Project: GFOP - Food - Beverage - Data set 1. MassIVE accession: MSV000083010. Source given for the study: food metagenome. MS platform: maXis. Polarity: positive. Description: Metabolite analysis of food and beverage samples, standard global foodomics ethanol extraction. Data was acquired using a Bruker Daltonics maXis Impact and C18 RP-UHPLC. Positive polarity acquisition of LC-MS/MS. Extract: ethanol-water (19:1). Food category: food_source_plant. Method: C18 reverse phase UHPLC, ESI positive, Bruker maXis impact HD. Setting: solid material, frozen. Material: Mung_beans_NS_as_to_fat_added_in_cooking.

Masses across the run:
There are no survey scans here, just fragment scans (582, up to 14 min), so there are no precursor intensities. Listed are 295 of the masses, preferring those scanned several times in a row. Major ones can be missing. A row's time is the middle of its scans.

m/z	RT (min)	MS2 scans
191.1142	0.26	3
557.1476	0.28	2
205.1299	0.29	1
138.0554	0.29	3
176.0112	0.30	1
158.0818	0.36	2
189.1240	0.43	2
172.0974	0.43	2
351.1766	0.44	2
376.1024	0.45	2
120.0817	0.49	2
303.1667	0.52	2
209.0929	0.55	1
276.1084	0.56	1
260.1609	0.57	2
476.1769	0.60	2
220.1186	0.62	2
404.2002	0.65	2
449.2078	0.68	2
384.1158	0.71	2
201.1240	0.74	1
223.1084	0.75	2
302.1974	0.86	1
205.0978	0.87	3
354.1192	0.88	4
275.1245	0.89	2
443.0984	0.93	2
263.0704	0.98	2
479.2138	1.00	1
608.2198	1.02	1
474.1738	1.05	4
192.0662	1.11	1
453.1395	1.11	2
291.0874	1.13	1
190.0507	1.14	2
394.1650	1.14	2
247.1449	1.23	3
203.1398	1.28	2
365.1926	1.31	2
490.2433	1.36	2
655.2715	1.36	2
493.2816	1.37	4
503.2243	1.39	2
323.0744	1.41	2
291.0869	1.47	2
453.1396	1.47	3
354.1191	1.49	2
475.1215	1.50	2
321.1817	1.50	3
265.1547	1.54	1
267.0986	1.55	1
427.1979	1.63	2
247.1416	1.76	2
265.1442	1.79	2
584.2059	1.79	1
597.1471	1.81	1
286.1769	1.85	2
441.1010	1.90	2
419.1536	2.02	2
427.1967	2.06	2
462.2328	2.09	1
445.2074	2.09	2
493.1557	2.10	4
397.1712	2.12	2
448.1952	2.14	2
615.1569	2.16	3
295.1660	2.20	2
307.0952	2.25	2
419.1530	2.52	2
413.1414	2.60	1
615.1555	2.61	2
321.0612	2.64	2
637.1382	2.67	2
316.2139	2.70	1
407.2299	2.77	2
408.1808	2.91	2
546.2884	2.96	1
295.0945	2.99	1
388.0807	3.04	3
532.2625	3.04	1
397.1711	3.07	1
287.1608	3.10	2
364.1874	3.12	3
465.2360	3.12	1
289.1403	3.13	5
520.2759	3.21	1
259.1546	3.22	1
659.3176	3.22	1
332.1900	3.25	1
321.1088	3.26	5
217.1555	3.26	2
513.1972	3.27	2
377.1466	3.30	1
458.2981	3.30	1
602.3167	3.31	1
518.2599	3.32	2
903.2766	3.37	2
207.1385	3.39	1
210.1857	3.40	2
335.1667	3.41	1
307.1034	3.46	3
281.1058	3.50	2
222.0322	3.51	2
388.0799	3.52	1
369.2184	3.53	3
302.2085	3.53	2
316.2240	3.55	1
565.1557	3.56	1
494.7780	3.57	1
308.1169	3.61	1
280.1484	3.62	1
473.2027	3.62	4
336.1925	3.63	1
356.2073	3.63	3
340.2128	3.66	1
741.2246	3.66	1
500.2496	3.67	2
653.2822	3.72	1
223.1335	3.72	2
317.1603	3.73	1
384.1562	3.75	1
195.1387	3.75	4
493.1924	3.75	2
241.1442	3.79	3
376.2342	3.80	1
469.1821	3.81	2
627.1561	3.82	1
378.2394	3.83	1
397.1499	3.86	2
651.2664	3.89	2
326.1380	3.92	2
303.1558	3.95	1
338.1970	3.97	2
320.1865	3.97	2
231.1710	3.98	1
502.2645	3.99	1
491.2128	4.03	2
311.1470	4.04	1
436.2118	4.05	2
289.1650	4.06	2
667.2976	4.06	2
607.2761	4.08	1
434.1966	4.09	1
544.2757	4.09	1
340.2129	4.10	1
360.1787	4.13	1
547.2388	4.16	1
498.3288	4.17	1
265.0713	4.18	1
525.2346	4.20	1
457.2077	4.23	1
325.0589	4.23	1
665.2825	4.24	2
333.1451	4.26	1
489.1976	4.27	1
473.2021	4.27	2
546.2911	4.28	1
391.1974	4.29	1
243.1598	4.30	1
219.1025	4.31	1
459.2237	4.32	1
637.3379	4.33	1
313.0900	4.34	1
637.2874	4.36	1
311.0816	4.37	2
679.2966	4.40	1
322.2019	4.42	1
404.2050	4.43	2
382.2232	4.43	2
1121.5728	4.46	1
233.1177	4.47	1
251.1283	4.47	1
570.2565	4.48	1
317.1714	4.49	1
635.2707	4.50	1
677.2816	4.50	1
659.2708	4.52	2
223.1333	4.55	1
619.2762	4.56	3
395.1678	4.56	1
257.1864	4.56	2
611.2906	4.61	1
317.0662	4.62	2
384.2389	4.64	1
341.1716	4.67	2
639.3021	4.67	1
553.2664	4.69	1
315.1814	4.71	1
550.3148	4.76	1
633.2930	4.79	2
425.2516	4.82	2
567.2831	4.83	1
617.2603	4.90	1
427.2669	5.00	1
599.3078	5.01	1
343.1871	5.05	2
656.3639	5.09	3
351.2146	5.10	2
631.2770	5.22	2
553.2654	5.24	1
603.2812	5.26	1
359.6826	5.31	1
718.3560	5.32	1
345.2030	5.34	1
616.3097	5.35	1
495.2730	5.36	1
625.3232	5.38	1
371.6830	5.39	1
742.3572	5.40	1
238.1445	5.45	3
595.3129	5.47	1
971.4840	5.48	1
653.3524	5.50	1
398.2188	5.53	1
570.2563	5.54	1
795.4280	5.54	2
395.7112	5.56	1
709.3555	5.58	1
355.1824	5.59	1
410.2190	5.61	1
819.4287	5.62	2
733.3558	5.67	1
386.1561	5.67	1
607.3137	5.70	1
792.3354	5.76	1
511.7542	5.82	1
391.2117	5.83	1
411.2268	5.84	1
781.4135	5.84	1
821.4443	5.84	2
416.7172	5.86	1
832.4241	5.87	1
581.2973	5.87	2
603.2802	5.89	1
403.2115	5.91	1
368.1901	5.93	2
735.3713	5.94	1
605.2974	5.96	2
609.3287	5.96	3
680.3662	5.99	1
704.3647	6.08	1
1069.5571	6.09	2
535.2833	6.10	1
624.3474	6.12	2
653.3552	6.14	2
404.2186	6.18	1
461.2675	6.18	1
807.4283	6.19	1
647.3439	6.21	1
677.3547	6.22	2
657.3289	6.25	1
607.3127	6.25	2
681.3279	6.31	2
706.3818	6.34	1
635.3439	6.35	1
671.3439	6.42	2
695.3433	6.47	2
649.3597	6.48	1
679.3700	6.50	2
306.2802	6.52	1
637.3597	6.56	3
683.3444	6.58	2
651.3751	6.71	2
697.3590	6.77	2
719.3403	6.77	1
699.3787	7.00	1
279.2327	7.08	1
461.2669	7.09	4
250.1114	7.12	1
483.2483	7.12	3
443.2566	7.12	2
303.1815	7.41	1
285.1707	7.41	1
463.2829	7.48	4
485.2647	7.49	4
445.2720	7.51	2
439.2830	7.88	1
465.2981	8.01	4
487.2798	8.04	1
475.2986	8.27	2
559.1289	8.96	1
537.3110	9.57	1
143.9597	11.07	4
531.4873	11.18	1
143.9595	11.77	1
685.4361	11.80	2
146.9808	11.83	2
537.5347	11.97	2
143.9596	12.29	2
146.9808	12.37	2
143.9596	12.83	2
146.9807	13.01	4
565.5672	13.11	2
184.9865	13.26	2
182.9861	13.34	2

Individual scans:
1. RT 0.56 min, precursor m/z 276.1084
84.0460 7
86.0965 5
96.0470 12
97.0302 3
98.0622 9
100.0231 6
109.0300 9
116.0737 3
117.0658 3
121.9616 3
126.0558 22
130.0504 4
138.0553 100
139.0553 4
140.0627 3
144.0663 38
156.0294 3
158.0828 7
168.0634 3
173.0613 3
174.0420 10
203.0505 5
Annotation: [M+H-H2O]+ of C11H19NO8, probably N-Acetylmuramic Acid, CC(=O)NC1C(O)OC(CO)C(O)C1OC(C)C(=O)O. Likely class: Organooxygen compounds.
Ranked candidates: N-Acetylmuramic Acid, CC(=O)NC1C(O)OC(CO)C(O)C1OC(C)C(=O)O as [M+H-H2O]+ 0.74; CC(O)=NC1C2OCC(O2)C(O)C1OC(C)C(=O)O as [M+H]+ 0.13; something else 0.13
Annotated peaks: 158.0828 = C7H12NO3+; 144.0663 = C6H10NO3+; 138.0553 = C7H8NO2+; 126.0558 = C6H8NO2+; 86.0965 = C5H12N+

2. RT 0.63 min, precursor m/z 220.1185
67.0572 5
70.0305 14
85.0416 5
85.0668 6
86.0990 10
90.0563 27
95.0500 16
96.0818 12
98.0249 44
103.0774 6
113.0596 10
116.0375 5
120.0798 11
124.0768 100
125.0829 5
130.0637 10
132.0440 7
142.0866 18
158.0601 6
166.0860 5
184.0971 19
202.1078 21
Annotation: Level 3: C9H17NO5 | [M+H]+ | pantothenic acid or isomer | CC(C)(CO)C(O)C(=O)NCCC(=O)O. (Organic oxygen compounds > Organooxygen compounds).
Annotated peaks: 202.1078 = C9H16NO4+; 184.0971 = C9H14NO3+; 166.0860 = C9H12NO2+; 142.0866 = C7H12NO2+; 124.0768 = C7H10NO+; 113.0596 = C6H9O2+; 98.0249 = C4H4NO2+; 96.0818 = C6H10N+; 95.0500 = C6H7O+; 90.0563 = C3H8NO2+

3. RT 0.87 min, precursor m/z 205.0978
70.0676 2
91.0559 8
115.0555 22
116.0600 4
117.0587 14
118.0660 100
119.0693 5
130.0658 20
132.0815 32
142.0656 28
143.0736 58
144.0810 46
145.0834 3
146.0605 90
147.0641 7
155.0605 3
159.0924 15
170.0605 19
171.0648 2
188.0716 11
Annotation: C11H12N2O2, seen as [M+H]+. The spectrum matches Tryptophan, NC(Cc1c[nH]c2ccccc12)C(=O)O (MSI level 2). Compound class: Indoles and derivatives.
Annotated peaks: 188.0716 = C11H10NO2+; 170.0605 = C11H8NO+; 159.0924 = C10H11N2+ tryptophan immonium; 146.0605 = C9H8NO+; 144.0810 = C10H10N+; 143.0736 = C10H9N+•; 142.0656 = C10H8N+; 132.0815 = C9H10N+ (piece *Cc1c[nH]c2ccccc12); 130.0658 = C9H8N+ indolylmethyl (quinolinium); 118.0660 = C8H8N+ (piece *c1c[nH]c2ccccc12); 117.0587 = C8H7N+•; 115.0555 = C9H7+

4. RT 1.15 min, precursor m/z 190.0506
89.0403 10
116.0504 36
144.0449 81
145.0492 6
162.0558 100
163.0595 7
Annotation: [M+H]+, C10H7NO3, O=C(O)c1cc(=O)c2ccccc2[nH]1, Kynurenic acid [level 2] Could also be 1-oxo-1,2-dihydroisoquinoline-3-carboxylic acid (O=C(O)c1cc2ccccc2c(=O)[nH]1). Class: Quinolines and derivatives.
Annotated peaks: 162.0558 = C9H8NO2+; 144.0449 = C9H6NO+; 116.0504 = C8H6N+

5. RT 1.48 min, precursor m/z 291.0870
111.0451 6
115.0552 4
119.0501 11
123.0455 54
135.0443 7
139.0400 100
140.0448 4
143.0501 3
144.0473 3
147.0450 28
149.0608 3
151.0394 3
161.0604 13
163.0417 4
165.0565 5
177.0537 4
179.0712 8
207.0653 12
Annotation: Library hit: epicatechin; C15H14O6; [M+H]+; Oc1cc(O)c2c(c1)OC(c1ccc(O)c(O)c1)C(O)C2. The spectrum does not separate it from 3`,4,4`,5,7-Pentahydroxyflavan (Oc1cc(O)c2c(c1)OC(c1ccc(O)c(O)c1)CC2O). Class: Phenylpropanoids and polyketides > Flavonoids.
Annotated peaks: 207.0653 = C11H11O4+; 179.0712 = C10H11O3+; 161.0604 = C10H9O2+; 151.0394 = C8H7O3+; 147.0450 = C9H7O2+; 143.0501 = C10H7O+; 139.0400 = C7H7O3+; 135.0443 = C8H7O2+; 123.0455 = C7H7O2+; 119.0501 = C8H7O+; 115.0552 = C9H7+; 111.0451 = C6H7O2+

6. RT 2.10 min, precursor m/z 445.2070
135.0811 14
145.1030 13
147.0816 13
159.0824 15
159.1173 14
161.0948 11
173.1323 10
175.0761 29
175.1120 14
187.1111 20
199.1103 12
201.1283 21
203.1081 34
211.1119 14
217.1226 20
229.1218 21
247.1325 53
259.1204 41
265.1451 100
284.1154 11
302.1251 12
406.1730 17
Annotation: [M+H]+ of C21H32O10; probably dihydrophaseic acid 4-O-glucoside, CC(C=CC1(O)C2(C)COC1(C)CC(OC1OC(CO)C(O)C(O)C1O)C2)=CC(=O)O or a near isomer. Likely class: Prenol lipids.
Annotated peaks: 265.1451 = C15H21O4+; 247.1325 = C15H19O3+; 217.1226 = C14H17O2+; 211.1119 = C15H15O+; 203.1081 = C13H15O2+; 201.1283 = C14H17O+; 175.1120 = C12H15O+; 175.0761 = C11H11O2+; 173.1323 = C13H17+; 159.1173 = C12H15+; 147.0816 = C10H11O+; 135.0811 = C9H11O+

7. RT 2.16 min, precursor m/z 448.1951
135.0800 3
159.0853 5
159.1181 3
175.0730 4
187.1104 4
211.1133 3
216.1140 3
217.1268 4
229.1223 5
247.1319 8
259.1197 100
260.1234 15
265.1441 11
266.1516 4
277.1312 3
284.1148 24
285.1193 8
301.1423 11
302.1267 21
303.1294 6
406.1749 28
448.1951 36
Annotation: Tentatively NC1=NC2NCC(CNc3ccc(C(=O)NC(CCC(=O)O)C(=O)O)cc3)NC2C(=O)N1 (C19H25N7O6, [M+H]+). Likely class: Carboxylic acids and derivatives.
Ranked candidates for C19H25N7O6 [M+H]+: NC1=NC2NCC(CNc3ccc(C(=O)NC(CCC(=O)O)C(=O)O)cc3)NC2C(=O)N1 0.57; something else 0.43
Annotated peaks: 448.1951 = C19H26N7O6+ (precursor); 406.1749 = C18H24N5O6+; 302.1267 = C14H16N5O3+; 266.1516 = C13H20N3O3+; 247.1319 = C11H15N6O+

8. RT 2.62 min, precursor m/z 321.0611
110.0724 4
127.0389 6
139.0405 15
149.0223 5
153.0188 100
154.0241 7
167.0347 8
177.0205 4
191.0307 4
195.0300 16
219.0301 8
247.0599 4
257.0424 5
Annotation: Tentatively Dihydromyricetin, O=C1c2c(O)cc(O)cc2OC(c2cc(O)c(O)c(O)c2)C1O or a related isomer (C15H12O8, [M+H]+).
Annotated peaks: 219.0301 = C11H7O5+; 195.0300 = C9H7O5+; 167.0347 = C8H7O4+; 153.0188 = C7H5O4+; 139.0405 = C7H7O3+; 127.0389 = C6H7O3+

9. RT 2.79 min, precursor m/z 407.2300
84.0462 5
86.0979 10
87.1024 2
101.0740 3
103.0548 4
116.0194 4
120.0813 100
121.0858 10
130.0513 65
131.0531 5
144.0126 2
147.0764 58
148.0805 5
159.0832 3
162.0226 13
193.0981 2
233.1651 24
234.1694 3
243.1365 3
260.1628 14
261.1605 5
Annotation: Tentatively Phe-Leu-Gln, CC(C)CC(NC(=O)C(N)Cc1ccccc1)C(=O)NC(CCC(N)=O)C(=O)O or a related isomer (C20H30N4O5, [M+H]+). Likely class: Polypeptides.
Ranked candidates for C20H30N4O5 [M+H]+: Phe-Leu-Gln, CC(C)CC(NC(=O)C(N)Cc1ccccc1)C(=O)NC(CCC(N)=O)C(=O)O 0.41; Phe-Ile-Gln, CCC(C)C(NC(=O)C(N)Cc1ccccc1)C(=O)NC(CCC(N)=O)C(=O)O 0.08; something else 0.51
Annotated peaks: 261.1605 = C15H21N2O2+; 233.1651 = C14H21N2O+; 147.0764 = C5H11N2O3+; 130.0513 = C5H8NO3+; 120.0813 = C8H10N+

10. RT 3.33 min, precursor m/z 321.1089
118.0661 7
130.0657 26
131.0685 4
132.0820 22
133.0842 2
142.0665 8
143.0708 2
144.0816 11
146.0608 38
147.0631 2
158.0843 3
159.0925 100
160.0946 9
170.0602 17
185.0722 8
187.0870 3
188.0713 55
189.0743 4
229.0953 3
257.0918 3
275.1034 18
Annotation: Tentatively O=C(CC(O)C(=O)O)NC(Cc1c[nH]c2ccccc12)C(=O)O or a related isomer (C15H16N2O6, [M+H]+). Likely class: Carboxylic acids and derivatives.
Ranked candidates for C15H16N2O6 [M+H]+: O=C(CC(O)C(=O)O)NC(Cc1c[nH]c2ccccc12)C(=O)O 0.21; something else 0.79
Annotated peaks: 275.1034 = C14H15N2O4+; 188.0713 = C11H10NO2+; 185.0722 = C11H9N2O+; 170.0602 = C11H8NO+; 159.0925 = C10H11N2+; 146.0608 = C9H8NO+; 144.0816 = C10H10N+; 142.0665 = C10H8N+; 132.0820 = C9H10N+; 130.0657 = C9H8N+; 118.0661 = C8H8N+

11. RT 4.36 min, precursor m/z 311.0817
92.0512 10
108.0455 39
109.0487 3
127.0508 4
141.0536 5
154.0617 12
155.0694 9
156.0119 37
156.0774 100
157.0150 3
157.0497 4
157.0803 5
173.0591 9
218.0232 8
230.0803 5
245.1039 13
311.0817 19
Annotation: [M+H]+ of C12H14N4O4S, probably Sulfadimethoxine, COc1cc(NS(=O)(=O)c2ccc(N)cc2)nc(OC)n1. Likely class: Benzene and substituted derivatives.
Ranked candidates for C12H14N4O4S [M+H]+: Sulfadimethoxine, COc1cc(NS(=O)(=O)c2ccc(N)cc2)nc(OC)n1 0.79; sulphamoprine, COc1cc(OC)nc(NS(=O)(=O)c2ccc(N)cc2)n1 0.09; Sulfadoxine, COc1ncnc(NS(=O)(=O)c2ccc(N)cc2)c1OC 0.05; something else 0.07
Annotated peaks: 311.0817 = C12H15N4O4S+ (precursor); 245.1039 = C12H13N4O2+; 218.0232 = C6H8N3O4S+ (piece *S(=O)(=O)Nc1cc(OC)nc(OC)n1); 156.0774 = C6H10N3O2+ (piece *Nc1cc(OC)nc(OC)n1); 156.0119 = C6H6NO2S+ (piece *S(=O)(=O)c1ccc(N)cc1); 154.0617 = C6H8N3O2+ (piece *Nc1cc(OC)nc(OC)n1); 108.0455 = C6H6NO+

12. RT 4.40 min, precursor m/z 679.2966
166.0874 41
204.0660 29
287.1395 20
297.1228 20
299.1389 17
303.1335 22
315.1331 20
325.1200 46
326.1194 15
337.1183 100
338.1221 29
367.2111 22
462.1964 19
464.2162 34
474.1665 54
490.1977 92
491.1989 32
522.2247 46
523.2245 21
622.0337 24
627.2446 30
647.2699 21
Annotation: Tentatively Hv-NCC-1, COC(=O)C1C(=O)c2c([nH]c(Cc3[nH]c(C=O)c(C)c3CCO)c2C)C1c1[nH]c(CC2NC(=O)C(C(O)CO)=C2C)c(C)c1CCC(=O)O (C35H42N4O10, [M+H]+). Likely class: Tetrapyrroles and derivatives.
Ranked candidates for C35H42N4O10 [M+H]+: Hv-NCC-1, COC(=O)C1C(=O)c2c([nH]c(Cc3[nH]c(C=O)c(C)c3CCO)c2C)C1c1[nH]c(CC2NC(=O)C(C(O)CO)=C2C)c(C)c1CCC(=O)O 0.65; something else 0.35
Annotated peaks: 627.2446 = C34H35N4O8+; 523.2245 = C32H31N2O5+; 522.2247 = C28H32N3O7+; 490.1977 = C27H28N3O6+; 474.1665 = C26H24N3O6+; 464.2162 = C23H32N2O8+•; 462.1964 = C18H30N4O10+•; 337.1183 = C19H17N2O4+; 325.1200 = C18H17N2O4+; 303.1335 = C16H19N2O4+; 299.1389 = C17H19N2O3+; 297.1228 = C14H19NO6+•; 287.1395 = C16H19N2O3+; 204.0660 = C11H10NO3+; 166.0874 = C9H12NO2+

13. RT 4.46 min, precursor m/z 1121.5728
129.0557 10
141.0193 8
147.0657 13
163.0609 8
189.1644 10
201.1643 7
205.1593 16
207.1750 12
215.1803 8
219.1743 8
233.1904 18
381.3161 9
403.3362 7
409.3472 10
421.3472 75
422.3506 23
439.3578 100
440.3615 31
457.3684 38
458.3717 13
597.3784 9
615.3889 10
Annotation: Tentatively CC1OC(OC2C(OC3C(OC4CCC5(C)C(CCC6(C)C5CC=C5C7CC(C)(C)C(O)C(OC8OC(CO)C(O)C(O)C8O)C7(C)CCC56C)C4(C)CO)OC(C(=O)O)C(O)C3O)OC(CO)C(O)C2O)C(O)C(O)C1O or a related isomer (C54H88O24, [M+H]+). Likely class: Prenol lipids.
Annotated peaks: 457.3684 = C30H49O3+; 439.3578 = C30H47O2+; 421.3472 = C30H45O+; 409.3472 = C29H45O+; 403.3362 = C30H43+; 381.3161 = C27H41O+; 233.1904 = C16H25O+; 219.1743 = C15H23O+; 215.1803 = C16H23+; 207.1750 = C14H23O+; 205.1593 = C14H21O+; 201.1643 = C15H21+; 189.1644 = C14H21+; 163.0609 = C6H11O5+; 147.0657 = C6H11O4+; 141.0193 = C6H5O4+; 129.0557 = C6H9O3+

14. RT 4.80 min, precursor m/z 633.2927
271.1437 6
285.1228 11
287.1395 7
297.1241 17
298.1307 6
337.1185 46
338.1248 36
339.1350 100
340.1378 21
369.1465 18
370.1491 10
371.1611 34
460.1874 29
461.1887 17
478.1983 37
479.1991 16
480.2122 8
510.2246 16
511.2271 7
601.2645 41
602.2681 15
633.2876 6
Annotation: Tentatively C=CC1=C(C)C(Cc2[nH]c(C3c4[nH]c(CC5NC(=O)C(C)=C5CCO)c(C)c4C(=O)C3C(=O)OC)c(CCC(=O)O)c2C)NC1=O (C34H40N4O8, [M+H]+). Likely class: Tetrapyrroles and derivatives.
Ranked candidates for C34H40N4O8 [M+H]+: C=CC1=C(C)C(Cc2[nH]c(C3c4[nH]c(CC5NC(=O)C(C)=C5CCO)c(C)c4C(=O)C3C(=O)OC)c(CCC(=O)O)c2C)NC1=O 0.65; something else 0.35
Annotated peaks: 633.2876 = C34H41N4O8+ (precursor); 510.2246 = C27H32N3O7+; 480.2122 = C26H30N3O6+; 478.1983 = C26H28N3O6+; 460.1874 = C26H26N3O5+; 371.1611 = C20H23N2O5+; 369.1465 = C20H21N2O5+; 339.1350 = C19H19N2O4+; 338.1248 = C16H20NO7+; 337.1185 = C19H17N2O4+; 298.1307 = C14H20NO6+; 297.1241 = C17H17N2O3+; 287.1395 = C16H19N2O3+; 285.1228 = C13H19NO6+•; 271.1437 = C16H19N2O2+

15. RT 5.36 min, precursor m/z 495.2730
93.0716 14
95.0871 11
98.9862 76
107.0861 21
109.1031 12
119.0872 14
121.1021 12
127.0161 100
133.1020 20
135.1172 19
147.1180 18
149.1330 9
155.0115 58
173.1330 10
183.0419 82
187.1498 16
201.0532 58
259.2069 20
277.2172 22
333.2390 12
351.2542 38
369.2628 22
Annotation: Probably LPG 17:2, C23H43O9P, as [M+H]+.
Annotated peaks: 351.2542 = C21H35O4+; 277.2172 = C18H29O2+; 259.2069 = C18H27O+; 201.0532 = C5H14O6P+; 187.1498 = C14H19+; 183.0419 = C5H12O5P+; 173.1330 = C13H17+; 155.0115 = C3H8O5P+; 149.1330 = C11H17+; 147.1180 = C11H15+; 135.1172 = C10H15+; 133.1020 = C10H13+; 127.0161 = C2H8O4P+; 121.1021 = C9H13+; 107.0861 = C8H11+

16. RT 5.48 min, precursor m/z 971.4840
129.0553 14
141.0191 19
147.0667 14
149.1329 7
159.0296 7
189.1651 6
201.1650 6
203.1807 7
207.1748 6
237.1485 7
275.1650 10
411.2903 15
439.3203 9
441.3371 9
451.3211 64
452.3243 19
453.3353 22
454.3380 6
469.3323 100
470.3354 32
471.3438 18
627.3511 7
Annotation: Tentatively CC1OC(OC2C(OC3C(OC4CCC5(C)C(CCC6(C)C5CC=C5C7CC(C)(C(=O)O)CC(=O)C7(C)CCC56C)C4(C)CO)OC(C(=O)O)C(O)C3O)OC(CO)C(O)C2O)C(O)C(O)C1O or a related isomer (C48H74O20, [M+H]+). Likely class: Prenol lipids.
Annotated peaks: 469.3323 = C30H45O4+; 451.3211 = C30H43O3+; 441.3371 = C29H45O3+; 439.3203 = C29H43O3+; 411.2903 = C27H39O3+; 275.1650 = C17H23O3+; 237.1485 = C14H21O3+; 207.1748 = C14H23O+; 203.1807 = C15H23+; 201.1650 = C15H21+; 189.1651 = C14H21+; 159.0296 = C6H7O5+; 149.1329 = C11H17+; 147.0667 = C6H11O4+; 141.0191 = C6H5O4+; 129.0553 = C6H9O3+

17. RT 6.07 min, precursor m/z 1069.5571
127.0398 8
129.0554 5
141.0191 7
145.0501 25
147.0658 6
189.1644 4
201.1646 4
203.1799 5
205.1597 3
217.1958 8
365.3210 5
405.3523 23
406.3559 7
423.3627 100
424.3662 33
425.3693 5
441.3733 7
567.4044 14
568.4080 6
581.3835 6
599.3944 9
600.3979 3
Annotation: [M+H]+ of C54H84O21; probably Soyasaponin bg, CC1=C(O)C(=O)CC(OC2CC(C)(C)CC3C4=CCC5C6(C)CCC(OC7OC(C(=O)O)C(O)C(O)C7OC7OC(CO)C(O)C(O)C7OC7OC(C)C(O)C(O)C7O)C(C)(CO)C6CCC5(C)C4(C)CCC23C)O1 or a near isomer.
Annotated peaks: 599.3944 = C36H55O7+; 441.3733 = C30H49O2+; 423.3627 = C30H47O+; 405.3523 = C30H45+; 365.3210 = C27H41+; 217.1958 = C16H25+; 203.1799 = C15H23+; 201.1646 = C15H21+; 147.0658 = C6H11O4+; 145.0501 = C6H9O4+; 141.0191 = C6H5O4+; 129.0554 = C6H9O3+; 127.0398 = C6H7O3+

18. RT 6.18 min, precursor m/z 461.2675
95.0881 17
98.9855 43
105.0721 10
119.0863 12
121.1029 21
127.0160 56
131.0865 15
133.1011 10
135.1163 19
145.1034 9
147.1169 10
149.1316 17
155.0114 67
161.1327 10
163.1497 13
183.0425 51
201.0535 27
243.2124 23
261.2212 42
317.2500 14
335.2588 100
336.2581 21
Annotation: Tentatively CCC=CCC=CCC=CCCCCCCCC(=O)OCC(O)COP(=O)(O)OCC or a related isomer (C23H41O7P, [M+H]+). Likely class: Glycerophospholipids.
Ranked candidates for C23H41O7P [M+H]+: CCC=CCC=CCC=CCCCCCCCC(=O)OCC(O)COP(=O)(O)OCC 0.25; CCC=CCC=CCC=CCCCCCCCC(=O)OC(CO)COP(=O)(O)OCC (in silico) 0.04; something else 0.71
Annotated peaks: 335.2588 = C21H35O3+; 317.2500 = C21H33O2+; 261.2212 = C18H29O+; 243.2124 = C18H27+; 201.0535 = C5H14O6P+; 183.0425 = C5H12O5P+; 163.1497 = C12H19+; 161.1327 = C12H17+; 155.0114 = C3H8O5P+; 147.1169 = C11H15+; 133.1011 = C10H13+; 131.0865 = C10H11+; 127.0160 = C2H8O4P+; 119.0863 = C9H11+; 98.9855 = H4O4P+

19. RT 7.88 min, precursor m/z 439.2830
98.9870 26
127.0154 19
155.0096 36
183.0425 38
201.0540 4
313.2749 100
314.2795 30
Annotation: Tentatively CCCCCCCCCCCCCCCC(=O)OCC(O)COP(=O)(O)OCC or a related isomer (C21H43O7P, [M+H]+). Likely class: Glycerophospholipids.
Annotated peaks: 313.2749 = C19H37O3+; 201.0540 = C5H14O6P+; 183.0425 = C5H12O5P+; 127.0154 = C2H8O4P+

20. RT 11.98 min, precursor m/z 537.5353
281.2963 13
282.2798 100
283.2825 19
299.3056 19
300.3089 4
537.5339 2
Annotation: Tentatively N-[2-(hexadecanoylamino)ethyl]hexadecanamide, CCCCCCCCCCCCCCCC(=O)NCCNC(=O)CCCCCCCCCCCCCCC or a related isomer (C34H68N2O2, [M+H]+). Likely class: Fatty Acyls.
Annotated peaks: 537.5339 = C34H69N2O2+ (precursor); 299.3056 = C18H39N2O+; 282.2798 = C18H36NO+; 281.2963 = C18H37N2+

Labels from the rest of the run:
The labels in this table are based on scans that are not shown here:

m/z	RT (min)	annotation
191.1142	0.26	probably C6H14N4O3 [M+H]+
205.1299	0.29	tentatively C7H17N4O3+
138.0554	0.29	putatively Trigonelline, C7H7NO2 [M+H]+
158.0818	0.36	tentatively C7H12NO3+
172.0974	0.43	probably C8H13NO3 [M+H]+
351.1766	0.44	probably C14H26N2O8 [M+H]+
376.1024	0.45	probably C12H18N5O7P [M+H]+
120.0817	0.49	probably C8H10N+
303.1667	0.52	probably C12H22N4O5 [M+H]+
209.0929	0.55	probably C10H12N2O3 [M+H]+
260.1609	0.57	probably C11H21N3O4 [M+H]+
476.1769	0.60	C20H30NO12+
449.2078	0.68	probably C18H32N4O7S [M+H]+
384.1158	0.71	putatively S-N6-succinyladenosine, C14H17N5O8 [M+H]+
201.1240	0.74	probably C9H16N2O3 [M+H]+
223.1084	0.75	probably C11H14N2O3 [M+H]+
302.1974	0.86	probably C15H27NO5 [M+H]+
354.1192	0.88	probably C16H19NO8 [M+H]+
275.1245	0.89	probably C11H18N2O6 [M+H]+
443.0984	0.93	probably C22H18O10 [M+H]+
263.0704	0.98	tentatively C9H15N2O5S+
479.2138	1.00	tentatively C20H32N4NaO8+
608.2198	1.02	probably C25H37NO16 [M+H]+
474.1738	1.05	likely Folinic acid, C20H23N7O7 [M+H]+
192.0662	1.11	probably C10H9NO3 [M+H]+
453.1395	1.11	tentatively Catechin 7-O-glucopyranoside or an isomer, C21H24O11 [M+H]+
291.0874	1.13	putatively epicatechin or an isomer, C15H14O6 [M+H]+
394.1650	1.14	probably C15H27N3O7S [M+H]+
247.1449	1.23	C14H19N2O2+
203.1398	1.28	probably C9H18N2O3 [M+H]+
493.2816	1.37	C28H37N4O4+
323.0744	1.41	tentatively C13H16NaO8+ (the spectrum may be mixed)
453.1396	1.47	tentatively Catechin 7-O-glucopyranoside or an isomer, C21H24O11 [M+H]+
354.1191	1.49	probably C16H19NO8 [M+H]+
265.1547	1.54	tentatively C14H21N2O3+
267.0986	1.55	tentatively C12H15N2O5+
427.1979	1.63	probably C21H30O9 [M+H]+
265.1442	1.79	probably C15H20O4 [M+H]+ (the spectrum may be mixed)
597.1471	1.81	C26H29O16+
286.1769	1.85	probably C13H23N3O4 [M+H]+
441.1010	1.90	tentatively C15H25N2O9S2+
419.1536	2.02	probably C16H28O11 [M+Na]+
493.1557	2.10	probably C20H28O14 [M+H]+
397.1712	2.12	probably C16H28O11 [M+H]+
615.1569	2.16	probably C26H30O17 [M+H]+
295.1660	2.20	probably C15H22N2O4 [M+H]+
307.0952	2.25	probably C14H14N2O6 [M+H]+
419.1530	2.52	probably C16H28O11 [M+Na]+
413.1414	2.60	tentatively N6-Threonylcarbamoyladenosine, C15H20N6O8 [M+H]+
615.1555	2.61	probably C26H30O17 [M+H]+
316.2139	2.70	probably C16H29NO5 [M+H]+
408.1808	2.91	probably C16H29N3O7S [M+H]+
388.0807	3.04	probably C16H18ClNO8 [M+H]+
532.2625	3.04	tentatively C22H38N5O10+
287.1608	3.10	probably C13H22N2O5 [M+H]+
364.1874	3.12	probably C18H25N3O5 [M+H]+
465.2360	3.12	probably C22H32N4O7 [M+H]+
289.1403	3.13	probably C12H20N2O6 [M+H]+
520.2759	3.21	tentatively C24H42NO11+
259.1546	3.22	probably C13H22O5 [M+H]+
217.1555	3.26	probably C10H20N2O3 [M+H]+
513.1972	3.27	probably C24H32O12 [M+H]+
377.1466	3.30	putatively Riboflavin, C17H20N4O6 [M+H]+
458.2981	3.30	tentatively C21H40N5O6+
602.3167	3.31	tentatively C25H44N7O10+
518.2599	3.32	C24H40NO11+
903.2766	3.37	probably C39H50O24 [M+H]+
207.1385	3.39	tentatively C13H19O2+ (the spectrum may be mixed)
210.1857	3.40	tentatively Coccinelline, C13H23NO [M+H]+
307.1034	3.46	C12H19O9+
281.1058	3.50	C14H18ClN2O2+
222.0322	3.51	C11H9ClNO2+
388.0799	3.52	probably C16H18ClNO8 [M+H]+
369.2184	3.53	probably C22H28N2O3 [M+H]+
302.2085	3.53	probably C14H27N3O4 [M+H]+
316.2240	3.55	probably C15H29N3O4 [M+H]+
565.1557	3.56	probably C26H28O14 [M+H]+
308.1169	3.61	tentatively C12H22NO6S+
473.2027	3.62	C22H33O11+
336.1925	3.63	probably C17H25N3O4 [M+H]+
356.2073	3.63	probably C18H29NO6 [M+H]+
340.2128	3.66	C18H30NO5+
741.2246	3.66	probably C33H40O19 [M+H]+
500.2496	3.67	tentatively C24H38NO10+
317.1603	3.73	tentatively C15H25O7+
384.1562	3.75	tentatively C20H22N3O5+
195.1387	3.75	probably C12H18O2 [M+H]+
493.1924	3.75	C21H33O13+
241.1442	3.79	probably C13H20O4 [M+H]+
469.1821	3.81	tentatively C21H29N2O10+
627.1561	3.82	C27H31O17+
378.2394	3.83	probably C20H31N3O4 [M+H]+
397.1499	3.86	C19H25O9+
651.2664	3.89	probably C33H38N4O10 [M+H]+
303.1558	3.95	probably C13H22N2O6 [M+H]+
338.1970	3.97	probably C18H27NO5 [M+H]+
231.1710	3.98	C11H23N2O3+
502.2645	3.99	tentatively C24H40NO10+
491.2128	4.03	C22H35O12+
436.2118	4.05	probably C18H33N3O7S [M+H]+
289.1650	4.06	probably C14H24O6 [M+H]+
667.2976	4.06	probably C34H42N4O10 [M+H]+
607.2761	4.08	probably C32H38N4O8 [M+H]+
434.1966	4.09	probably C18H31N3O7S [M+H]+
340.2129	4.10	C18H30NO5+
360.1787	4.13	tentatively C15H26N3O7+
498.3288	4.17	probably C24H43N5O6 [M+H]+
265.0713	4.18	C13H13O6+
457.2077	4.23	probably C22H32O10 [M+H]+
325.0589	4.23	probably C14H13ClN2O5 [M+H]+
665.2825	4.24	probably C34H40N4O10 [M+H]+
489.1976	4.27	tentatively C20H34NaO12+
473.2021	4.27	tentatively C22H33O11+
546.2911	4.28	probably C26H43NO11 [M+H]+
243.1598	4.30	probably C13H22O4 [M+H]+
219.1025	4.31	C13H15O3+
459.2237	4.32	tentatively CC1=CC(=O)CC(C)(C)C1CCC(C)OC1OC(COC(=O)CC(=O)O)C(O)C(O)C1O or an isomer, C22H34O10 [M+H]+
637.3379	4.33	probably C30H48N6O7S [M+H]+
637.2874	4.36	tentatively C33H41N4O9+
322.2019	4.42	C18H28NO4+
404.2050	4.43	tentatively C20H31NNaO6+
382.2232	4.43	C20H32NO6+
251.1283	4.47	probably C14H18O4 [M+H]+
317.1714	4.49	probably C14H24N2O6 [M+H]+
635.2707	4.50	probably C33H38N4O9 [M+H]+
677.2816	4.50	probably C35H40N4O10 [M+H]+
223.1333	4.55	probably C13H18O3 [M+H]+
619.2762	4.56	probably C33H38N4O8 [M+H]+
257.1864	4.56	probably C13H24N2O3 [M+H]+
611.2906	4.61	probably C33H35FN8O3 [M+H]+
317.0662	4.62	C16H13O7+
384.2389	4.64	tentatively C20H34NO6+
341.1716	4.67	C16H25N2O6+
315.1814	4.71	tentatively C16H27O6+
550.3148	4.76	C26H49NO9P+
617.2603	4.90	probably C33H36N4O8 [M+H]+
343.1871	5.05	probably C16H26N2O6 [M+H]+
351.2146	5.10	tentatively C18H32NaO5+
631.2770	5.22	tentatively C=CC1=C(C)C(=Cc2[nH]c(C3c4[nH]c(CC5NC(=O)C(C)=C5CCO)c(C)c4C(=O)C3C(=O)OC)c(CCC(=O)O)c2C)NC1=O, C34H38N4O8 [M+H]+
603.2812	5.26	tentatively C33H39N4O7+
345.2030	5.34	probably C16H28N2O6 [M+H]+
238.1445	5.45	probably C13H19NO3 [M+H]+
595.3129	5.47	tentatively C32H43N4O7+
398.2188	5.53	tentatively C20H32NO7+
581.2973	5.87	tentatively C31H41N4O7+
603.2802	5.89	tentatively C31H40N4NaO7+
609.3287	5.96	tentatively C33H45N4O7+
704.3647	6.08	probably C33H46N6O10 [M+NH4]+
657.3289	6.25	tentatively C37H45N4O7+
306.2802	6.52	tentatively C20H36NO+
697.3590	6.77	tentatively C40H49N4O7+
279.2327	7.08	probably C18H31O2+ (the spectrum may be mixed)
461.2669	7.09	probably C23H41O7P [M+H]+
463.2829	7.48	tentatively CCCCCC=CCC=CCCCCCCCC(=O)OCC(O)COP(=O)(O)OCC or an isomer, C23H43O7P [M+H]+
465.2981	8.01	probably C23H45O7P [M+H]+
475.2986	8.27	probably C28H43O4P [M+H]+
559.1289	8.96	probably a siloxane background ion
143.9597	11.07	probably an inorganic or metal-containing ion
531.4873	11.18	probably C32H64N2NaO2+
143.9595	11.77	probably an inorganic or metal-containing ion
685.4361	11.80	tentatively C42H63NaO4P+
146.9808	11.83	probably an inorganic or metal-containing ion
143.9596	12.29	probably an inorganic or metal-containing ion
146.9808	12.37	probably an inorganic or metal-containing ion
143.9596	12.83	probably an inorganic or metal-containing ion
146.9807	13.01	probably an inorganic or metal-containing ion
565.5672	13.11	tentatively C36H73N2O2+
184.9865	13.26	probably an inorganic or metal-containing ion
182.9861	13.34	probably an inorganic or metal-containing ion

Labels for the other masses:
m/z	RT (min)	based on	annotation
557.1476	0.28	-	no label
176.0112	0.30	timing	probably [M+K]+ of the molecule that gives 138.0554 (putatively Trigonelline)
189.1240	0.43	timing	probably [M+NH4]+ of the molecule that gives 172.0974 (C8H13NO3)
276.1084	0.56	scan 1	likely N-Acetylmuramic Acid, C11H19NO8 [M+H-H2O]+
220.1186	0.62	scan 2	tentatively pantothenic acid or an isomer, C9H17NO5 [M+H]+
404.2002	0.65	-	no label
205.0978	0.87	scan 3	putatively Tryptophan, C11H12N2O2 [M+H]+
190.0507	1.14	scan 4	putatively Kynurenic acid or an isomer, C10H7NO3 [M+H]+
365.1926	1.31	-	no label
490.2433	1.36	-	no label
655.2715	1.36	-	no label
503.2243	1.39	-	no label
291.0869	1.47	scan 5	putatively epicatechin or an isomer, C15H14O6 [M+H]+
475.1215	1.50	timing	probably [M+Na]+ of the molecule that gives 453.1396 (tentatively Catechin 7-O-glucopyranoside or an isomer)
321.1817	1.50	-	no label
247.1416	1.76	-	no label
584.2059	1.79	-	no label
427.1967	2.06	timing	probably [M+H-H2O]+ of the molecule that gives 445.2074 (likely dihydrophaseic acid 4-O-glucoside or an isomer)
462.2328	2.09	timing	probably [M+NH4]+ of the molecule that gives 445.2074 (likely dihydrophaseic acid 4-O-glucoside or an isomer)
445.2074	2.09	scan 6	likely dihydrophaseic acid 4-O-glucoside or an isomer, C21H32O10 [M+H]+
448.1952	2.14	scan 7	tentatively NC1=NC2NCC(CNc3ccc(C(=O)NC(CCC(=O)O)C(=O)O)cc3)NC2C(=O)N1, C19H25N7O6 [M+H]+
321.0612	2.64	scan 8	tentatively Dihydromyricetin or an isomer, C15H12O8 [M+H]+
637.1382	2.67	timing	probably [M+Na]+ of the molecule that gives 615.1555 (C26H30O17)
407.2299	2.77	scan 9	tentatively Phe-Leu-Gln or an isomer, C20H30N4O5 [M+H]+
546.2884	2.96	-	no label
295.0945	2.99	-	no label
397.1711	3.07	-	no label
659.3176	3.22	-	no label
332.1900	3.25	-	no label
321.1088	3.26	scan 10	tentatively O=C(CC(O)C(=O)O)NC(Cc1c[nH]c2ccccc12)C(=O)O or an isomer, C15H16N2O6 [M+H]+
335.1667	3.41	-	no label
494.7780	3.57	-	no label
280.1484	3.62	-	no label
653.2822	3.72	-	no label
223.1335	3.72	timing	probably [M+H-H2O]+ of the molecule that gives 241.1442 (C13H20O4)
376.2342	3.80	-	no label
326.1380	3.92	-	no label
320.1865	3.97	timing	probably [M+H-H2O]+ of the molecule that gives 338.1970 (C18H27NO5)
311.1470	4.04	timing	probably [M+Na]+ of the molecule that gives 289.1650 (C14H24O6)
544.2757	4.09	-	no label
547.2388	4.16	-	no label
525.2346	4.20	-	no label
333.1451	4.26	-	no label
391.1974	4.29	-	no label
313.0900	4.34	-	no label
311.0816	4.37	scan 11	likely Sulfadimethoxine, C12H14N4O4S [M+H]+, often an added standard
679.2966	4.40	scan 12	tentatively Hv-NCC-1, C35H42N4O10 [M+H]+
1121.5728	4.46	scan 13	tentatively CC1OC(OC2C(OC3C(OC4CCC5(C)C(CCC6(C)C5CC=C5C7CC(C)(C)C(O)C(OC8OC(CO)C(O)C(O)C8O)C7(C)CCC56C)C4(C)CO)OC(C(=O)O)C(O)C3O)OC(CO)C(O)C2O)C(O)C(O)C1O or an isomer, C54H88O24 [M+H]+
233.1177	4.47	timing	probably [M+H-H2O]+ of the molecule that gives 251.1283 (C14H18O4)
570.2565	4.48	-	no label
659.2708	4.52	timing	probably [M+H-H2O]+ of the molecule that gives 677.2816 (C35H40N4O10)
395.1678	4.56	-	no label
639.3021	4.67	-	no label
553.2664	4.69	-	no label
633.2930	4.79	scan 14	tentatively C=CC1=C(C)C(Cc2[nH]c(C3c4[nH]c(CC5NC(=O)C(C)=C5CCO)c(C)c4C(=O)C3C(=O)OC)c(CCC(=O)O)c2C)NC1=O, C34H40N4O8 [M+H]+
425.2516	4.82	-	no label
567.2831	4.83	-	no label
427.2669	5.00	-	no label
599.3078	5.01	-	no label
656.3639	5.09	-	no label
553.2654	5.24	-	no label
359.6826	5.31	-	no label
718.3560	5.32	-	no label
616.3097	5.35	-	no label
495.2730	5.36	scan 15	likely LPG 17:2, C23H43O9P [M+H]+
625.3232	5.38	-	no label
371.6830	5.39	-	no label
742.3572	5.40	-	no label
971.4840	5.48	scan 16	tentatively CC1OC(OC2C(OC3C(OC4CCC5(C)C(CCC6(C)C5CC=C5C7CC(C)(C(=O)O)CC(=O)C7(C)CCC56C)C4(C)CO)OC(C(=O)O)C(O)C3O)OC(CO)C(O)C2O)C(O)C(O)C1O or an isomer, C48H74O20 [M+H]+
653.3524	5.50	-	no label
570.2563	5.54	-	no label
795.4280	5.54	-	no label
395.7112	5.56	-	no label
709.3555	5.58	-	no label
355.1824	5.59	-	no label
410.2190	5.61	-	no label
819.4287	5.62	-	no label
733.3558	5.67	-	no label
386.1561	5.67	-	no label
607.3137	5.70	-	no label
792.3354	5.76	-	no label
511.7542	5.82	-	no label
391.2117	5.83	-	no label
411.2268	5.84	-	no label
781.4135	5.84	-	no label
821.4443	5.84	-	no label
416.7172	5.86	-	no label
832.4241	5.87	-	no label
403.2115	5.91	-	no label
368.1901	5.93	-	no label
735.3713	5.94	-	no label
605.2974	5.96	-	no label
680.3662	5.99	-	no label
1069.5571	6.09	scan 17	likely Soyasaponin bg or an isomer, C54H84O21 [M+H]+
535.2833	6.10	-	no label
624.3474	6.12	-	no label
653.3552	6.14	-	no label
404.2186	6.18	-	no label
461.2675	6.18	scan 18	tentatively CCC=CCC=CCC=CCCCCCCCC(=O)OCC(O)COP(=O)(O)OCC or an isomer, C23H41O7P [M+H]+
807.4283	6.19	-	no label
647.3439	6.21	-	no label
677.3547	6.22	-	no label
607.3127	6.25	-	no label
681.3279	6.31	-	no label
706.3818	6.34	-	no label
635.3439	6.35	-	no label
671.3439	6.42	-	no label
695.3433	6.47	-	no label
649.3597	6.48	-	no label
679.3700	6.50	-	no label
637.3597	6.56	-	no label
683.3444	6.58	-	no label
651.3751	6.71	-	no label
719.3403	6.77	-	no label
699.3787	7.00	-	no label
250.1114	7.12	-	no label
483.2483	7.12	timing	probably [M+Na]+ of the molecule that gives 461.2669 (C23H41O7P)
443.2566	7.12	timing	probably [M+H-H2O]+ of the molecule that gives 461.2669 (C23H41O7P)
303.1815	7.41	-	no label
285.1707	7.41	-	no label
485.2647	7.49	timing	probably [M+Na]+ of the molecule that gives 463.2829 (tentatively CCCCCC=CCC=CCCCCCCCC(=O)OCC(O)COP(=O)(O)OCC or an isomer)
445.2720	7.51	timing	probably [M+H-H2O]+ of the molecule that gives 463.2829 (tentatively CCCCCC=CCC=CCCCCCCCC(=O)OCC(O)COP(=O)(O)OCC or an isomer)
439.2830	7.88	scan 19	tentatively CCCCCCCCCCCCCCCC(=O)OCC(O)COP(=O)(O)OCC or an isomer, C21H43O7P [M+H]+
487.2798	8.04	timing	probably [M+Na]+ of the molecule that gives 465.2981 (C23H45O7P)
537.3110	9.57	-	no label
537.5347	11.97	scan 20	tentatively N-[2-(hexadecanoylamino)ethyl]hexadecanamide or an isomer, C34H68N2O2 [M+H]+, usually a lab contaminant

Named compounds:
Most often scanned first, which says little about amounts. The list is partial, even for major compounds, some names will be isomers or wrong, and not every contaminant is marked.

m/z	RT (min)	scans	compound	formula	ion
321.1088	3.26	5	tentatively O=C(CC(O)C(=O)O)NC(Cc1c[nH]c2ccccc12)C(=O)O or an isomer	C15H16N2O6	[M+H]+
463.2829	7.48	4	tentatively CCCCCC=CCC=CCCCCCCCC(=O)OCC(O)COP(=O)(O)OCC or an isomer	C23H43O7P	[M+H]+
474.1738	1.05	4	likely Folinic acid	C20H23N7O7	[M+H]+
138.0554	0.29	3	putatively Trigonelline	C7H7NO2	[M+H]+
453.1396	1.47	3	tentatively Catechin 7-O-glucopyranoside or an isomer	C21H24O11	[M+H]+
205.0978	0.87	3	putatively Tryptophan	C11H12N2O2	[M+H]+
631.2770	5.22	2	tentatively C=CC1=C(C)C(=Cc2[nH]c(C3c4[nH]c(CC5NC(=O)C(C)=C5CCO)c(C)c4C(=O)C3C(=O)OC)c(CCC(=O)O)c2C)NC1=O	C34H38N4O8	[M+H]+
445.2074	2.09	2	likely dihydrophaseic acid 4-O-glucoside or an isomer	C21H32O10	[M+H]+
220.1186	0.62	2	tentatively pantothenic acid or an isomer	C9H17NO5	[M+H]+
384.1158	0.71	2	putatively S-N6-succinyladenosine	C14H17N5O8	[M+H]+
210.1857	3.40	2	tentatively Coccinelline	C13H23NO	[M+H]+
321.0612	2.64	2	tentatively Dihydromyricetin or an isomer	C15H12O8	[M+H]+
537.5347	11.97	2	tentatively N-[2-(hexadecanoylamino)ethyl]hexadecanamide or an isomer, usually a lab contaminant	C34H68N2O2	[M+H]+
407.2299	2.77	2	tentatively Phe-Leu-Gln or an isomer	C20H30N4O5	[M+H]+
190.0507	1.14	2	putatively Kynurenic acid or an isomer	C10H7NO3	[M+H]+
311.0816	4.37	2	likely Sulfadimethoxine, often an added standard	C12H14N4O4S	[M+H]+
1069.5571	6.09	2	likely Soyasaponin bg or an isomer	C54H84O21	[M+H]+
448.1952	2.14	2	tentatively NC1=NC2NCC(CNc3ccc(C(=O)NC(CCC(=O)O)C(=O)O)cc3)NC2C(=O)N1	C19H25N7O6	[M+H]+
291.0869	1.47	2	putatively epicatechin or an isomer	C15H14O6	[M+H]+
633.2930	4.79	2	tentatively C=CC1=C(C)C(Cc2[nH]c(C3c4[nH]c(CC5NC(=O)C(C)=C5CCO)c(C)c4C(=O)C3C(=O)OC)c(CCC(=O)O)c2C)NC1=O	C34H40N4O8	[M+H]+
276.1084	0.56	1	likely N-Acetylmuramic Acid	C11H19NO8	[M+H-H2O]+
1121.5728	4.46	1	tentatively CC1OC(OC2C(OC3C(OC4CCC5(C)C(CCC6(C)C5CC=C5C7CC(C)(C)C(O)C(OC8OC(CO)C(O)C(O)C8O)C7(C)CCC56C)C4(C)CO)OC(C(=O)O)C(O)C3O)OC(CO)C(O)C2O)C(O)C(O)C1O or an isomer	C54H88O24	[M+H]+
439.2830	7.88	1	tentatively CCCCCCCCCCCCCCCC(=O)OCC(O)COP(=O)(O)OCC or an isomer	C21H43O7P	[M+H]+
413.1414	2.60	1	tentatively N6-Threonylcarbamoyladenosine	C15H20N6O8	[M+H]+
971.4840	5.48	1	tentatively CC1OC(OC2C(OC3C(OC4CCC5(C)C(CCC6(C)C5CC=C5C7CC(C)(C(=O)O)CC(=O)C7(C)CCC56C)C4(C)CO)OC(C(=O)O)C(O)C3O)OC(CO)C(O)C2O)C(O)C(O)C1O or an isomer	C48H74O20	[M+H]+
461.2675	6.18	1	tentatively CCC=CCC=CCC=CCCCCCCCC(=O)OCC(O)COP(=O)(O)OCC or an isomer	C23H41O7P	[M+H]+
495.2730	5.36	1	likely LPG 17:2	C23H43O9P	[M+H]+
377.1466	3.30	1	putatively Riboflavin	C17H20N4O6	[M+H]+
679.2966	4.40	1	tentatively Hv-NCC-1	C35H42N4O10	[M+H]+
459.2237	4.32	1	tentatively CC1=CC(=O)CC(C)(C)C1CCC(C)OC1OC(COC(=O)CC(=O)O)C(O)C(O)C1O or an isomer	C22H34O10	[M+H]+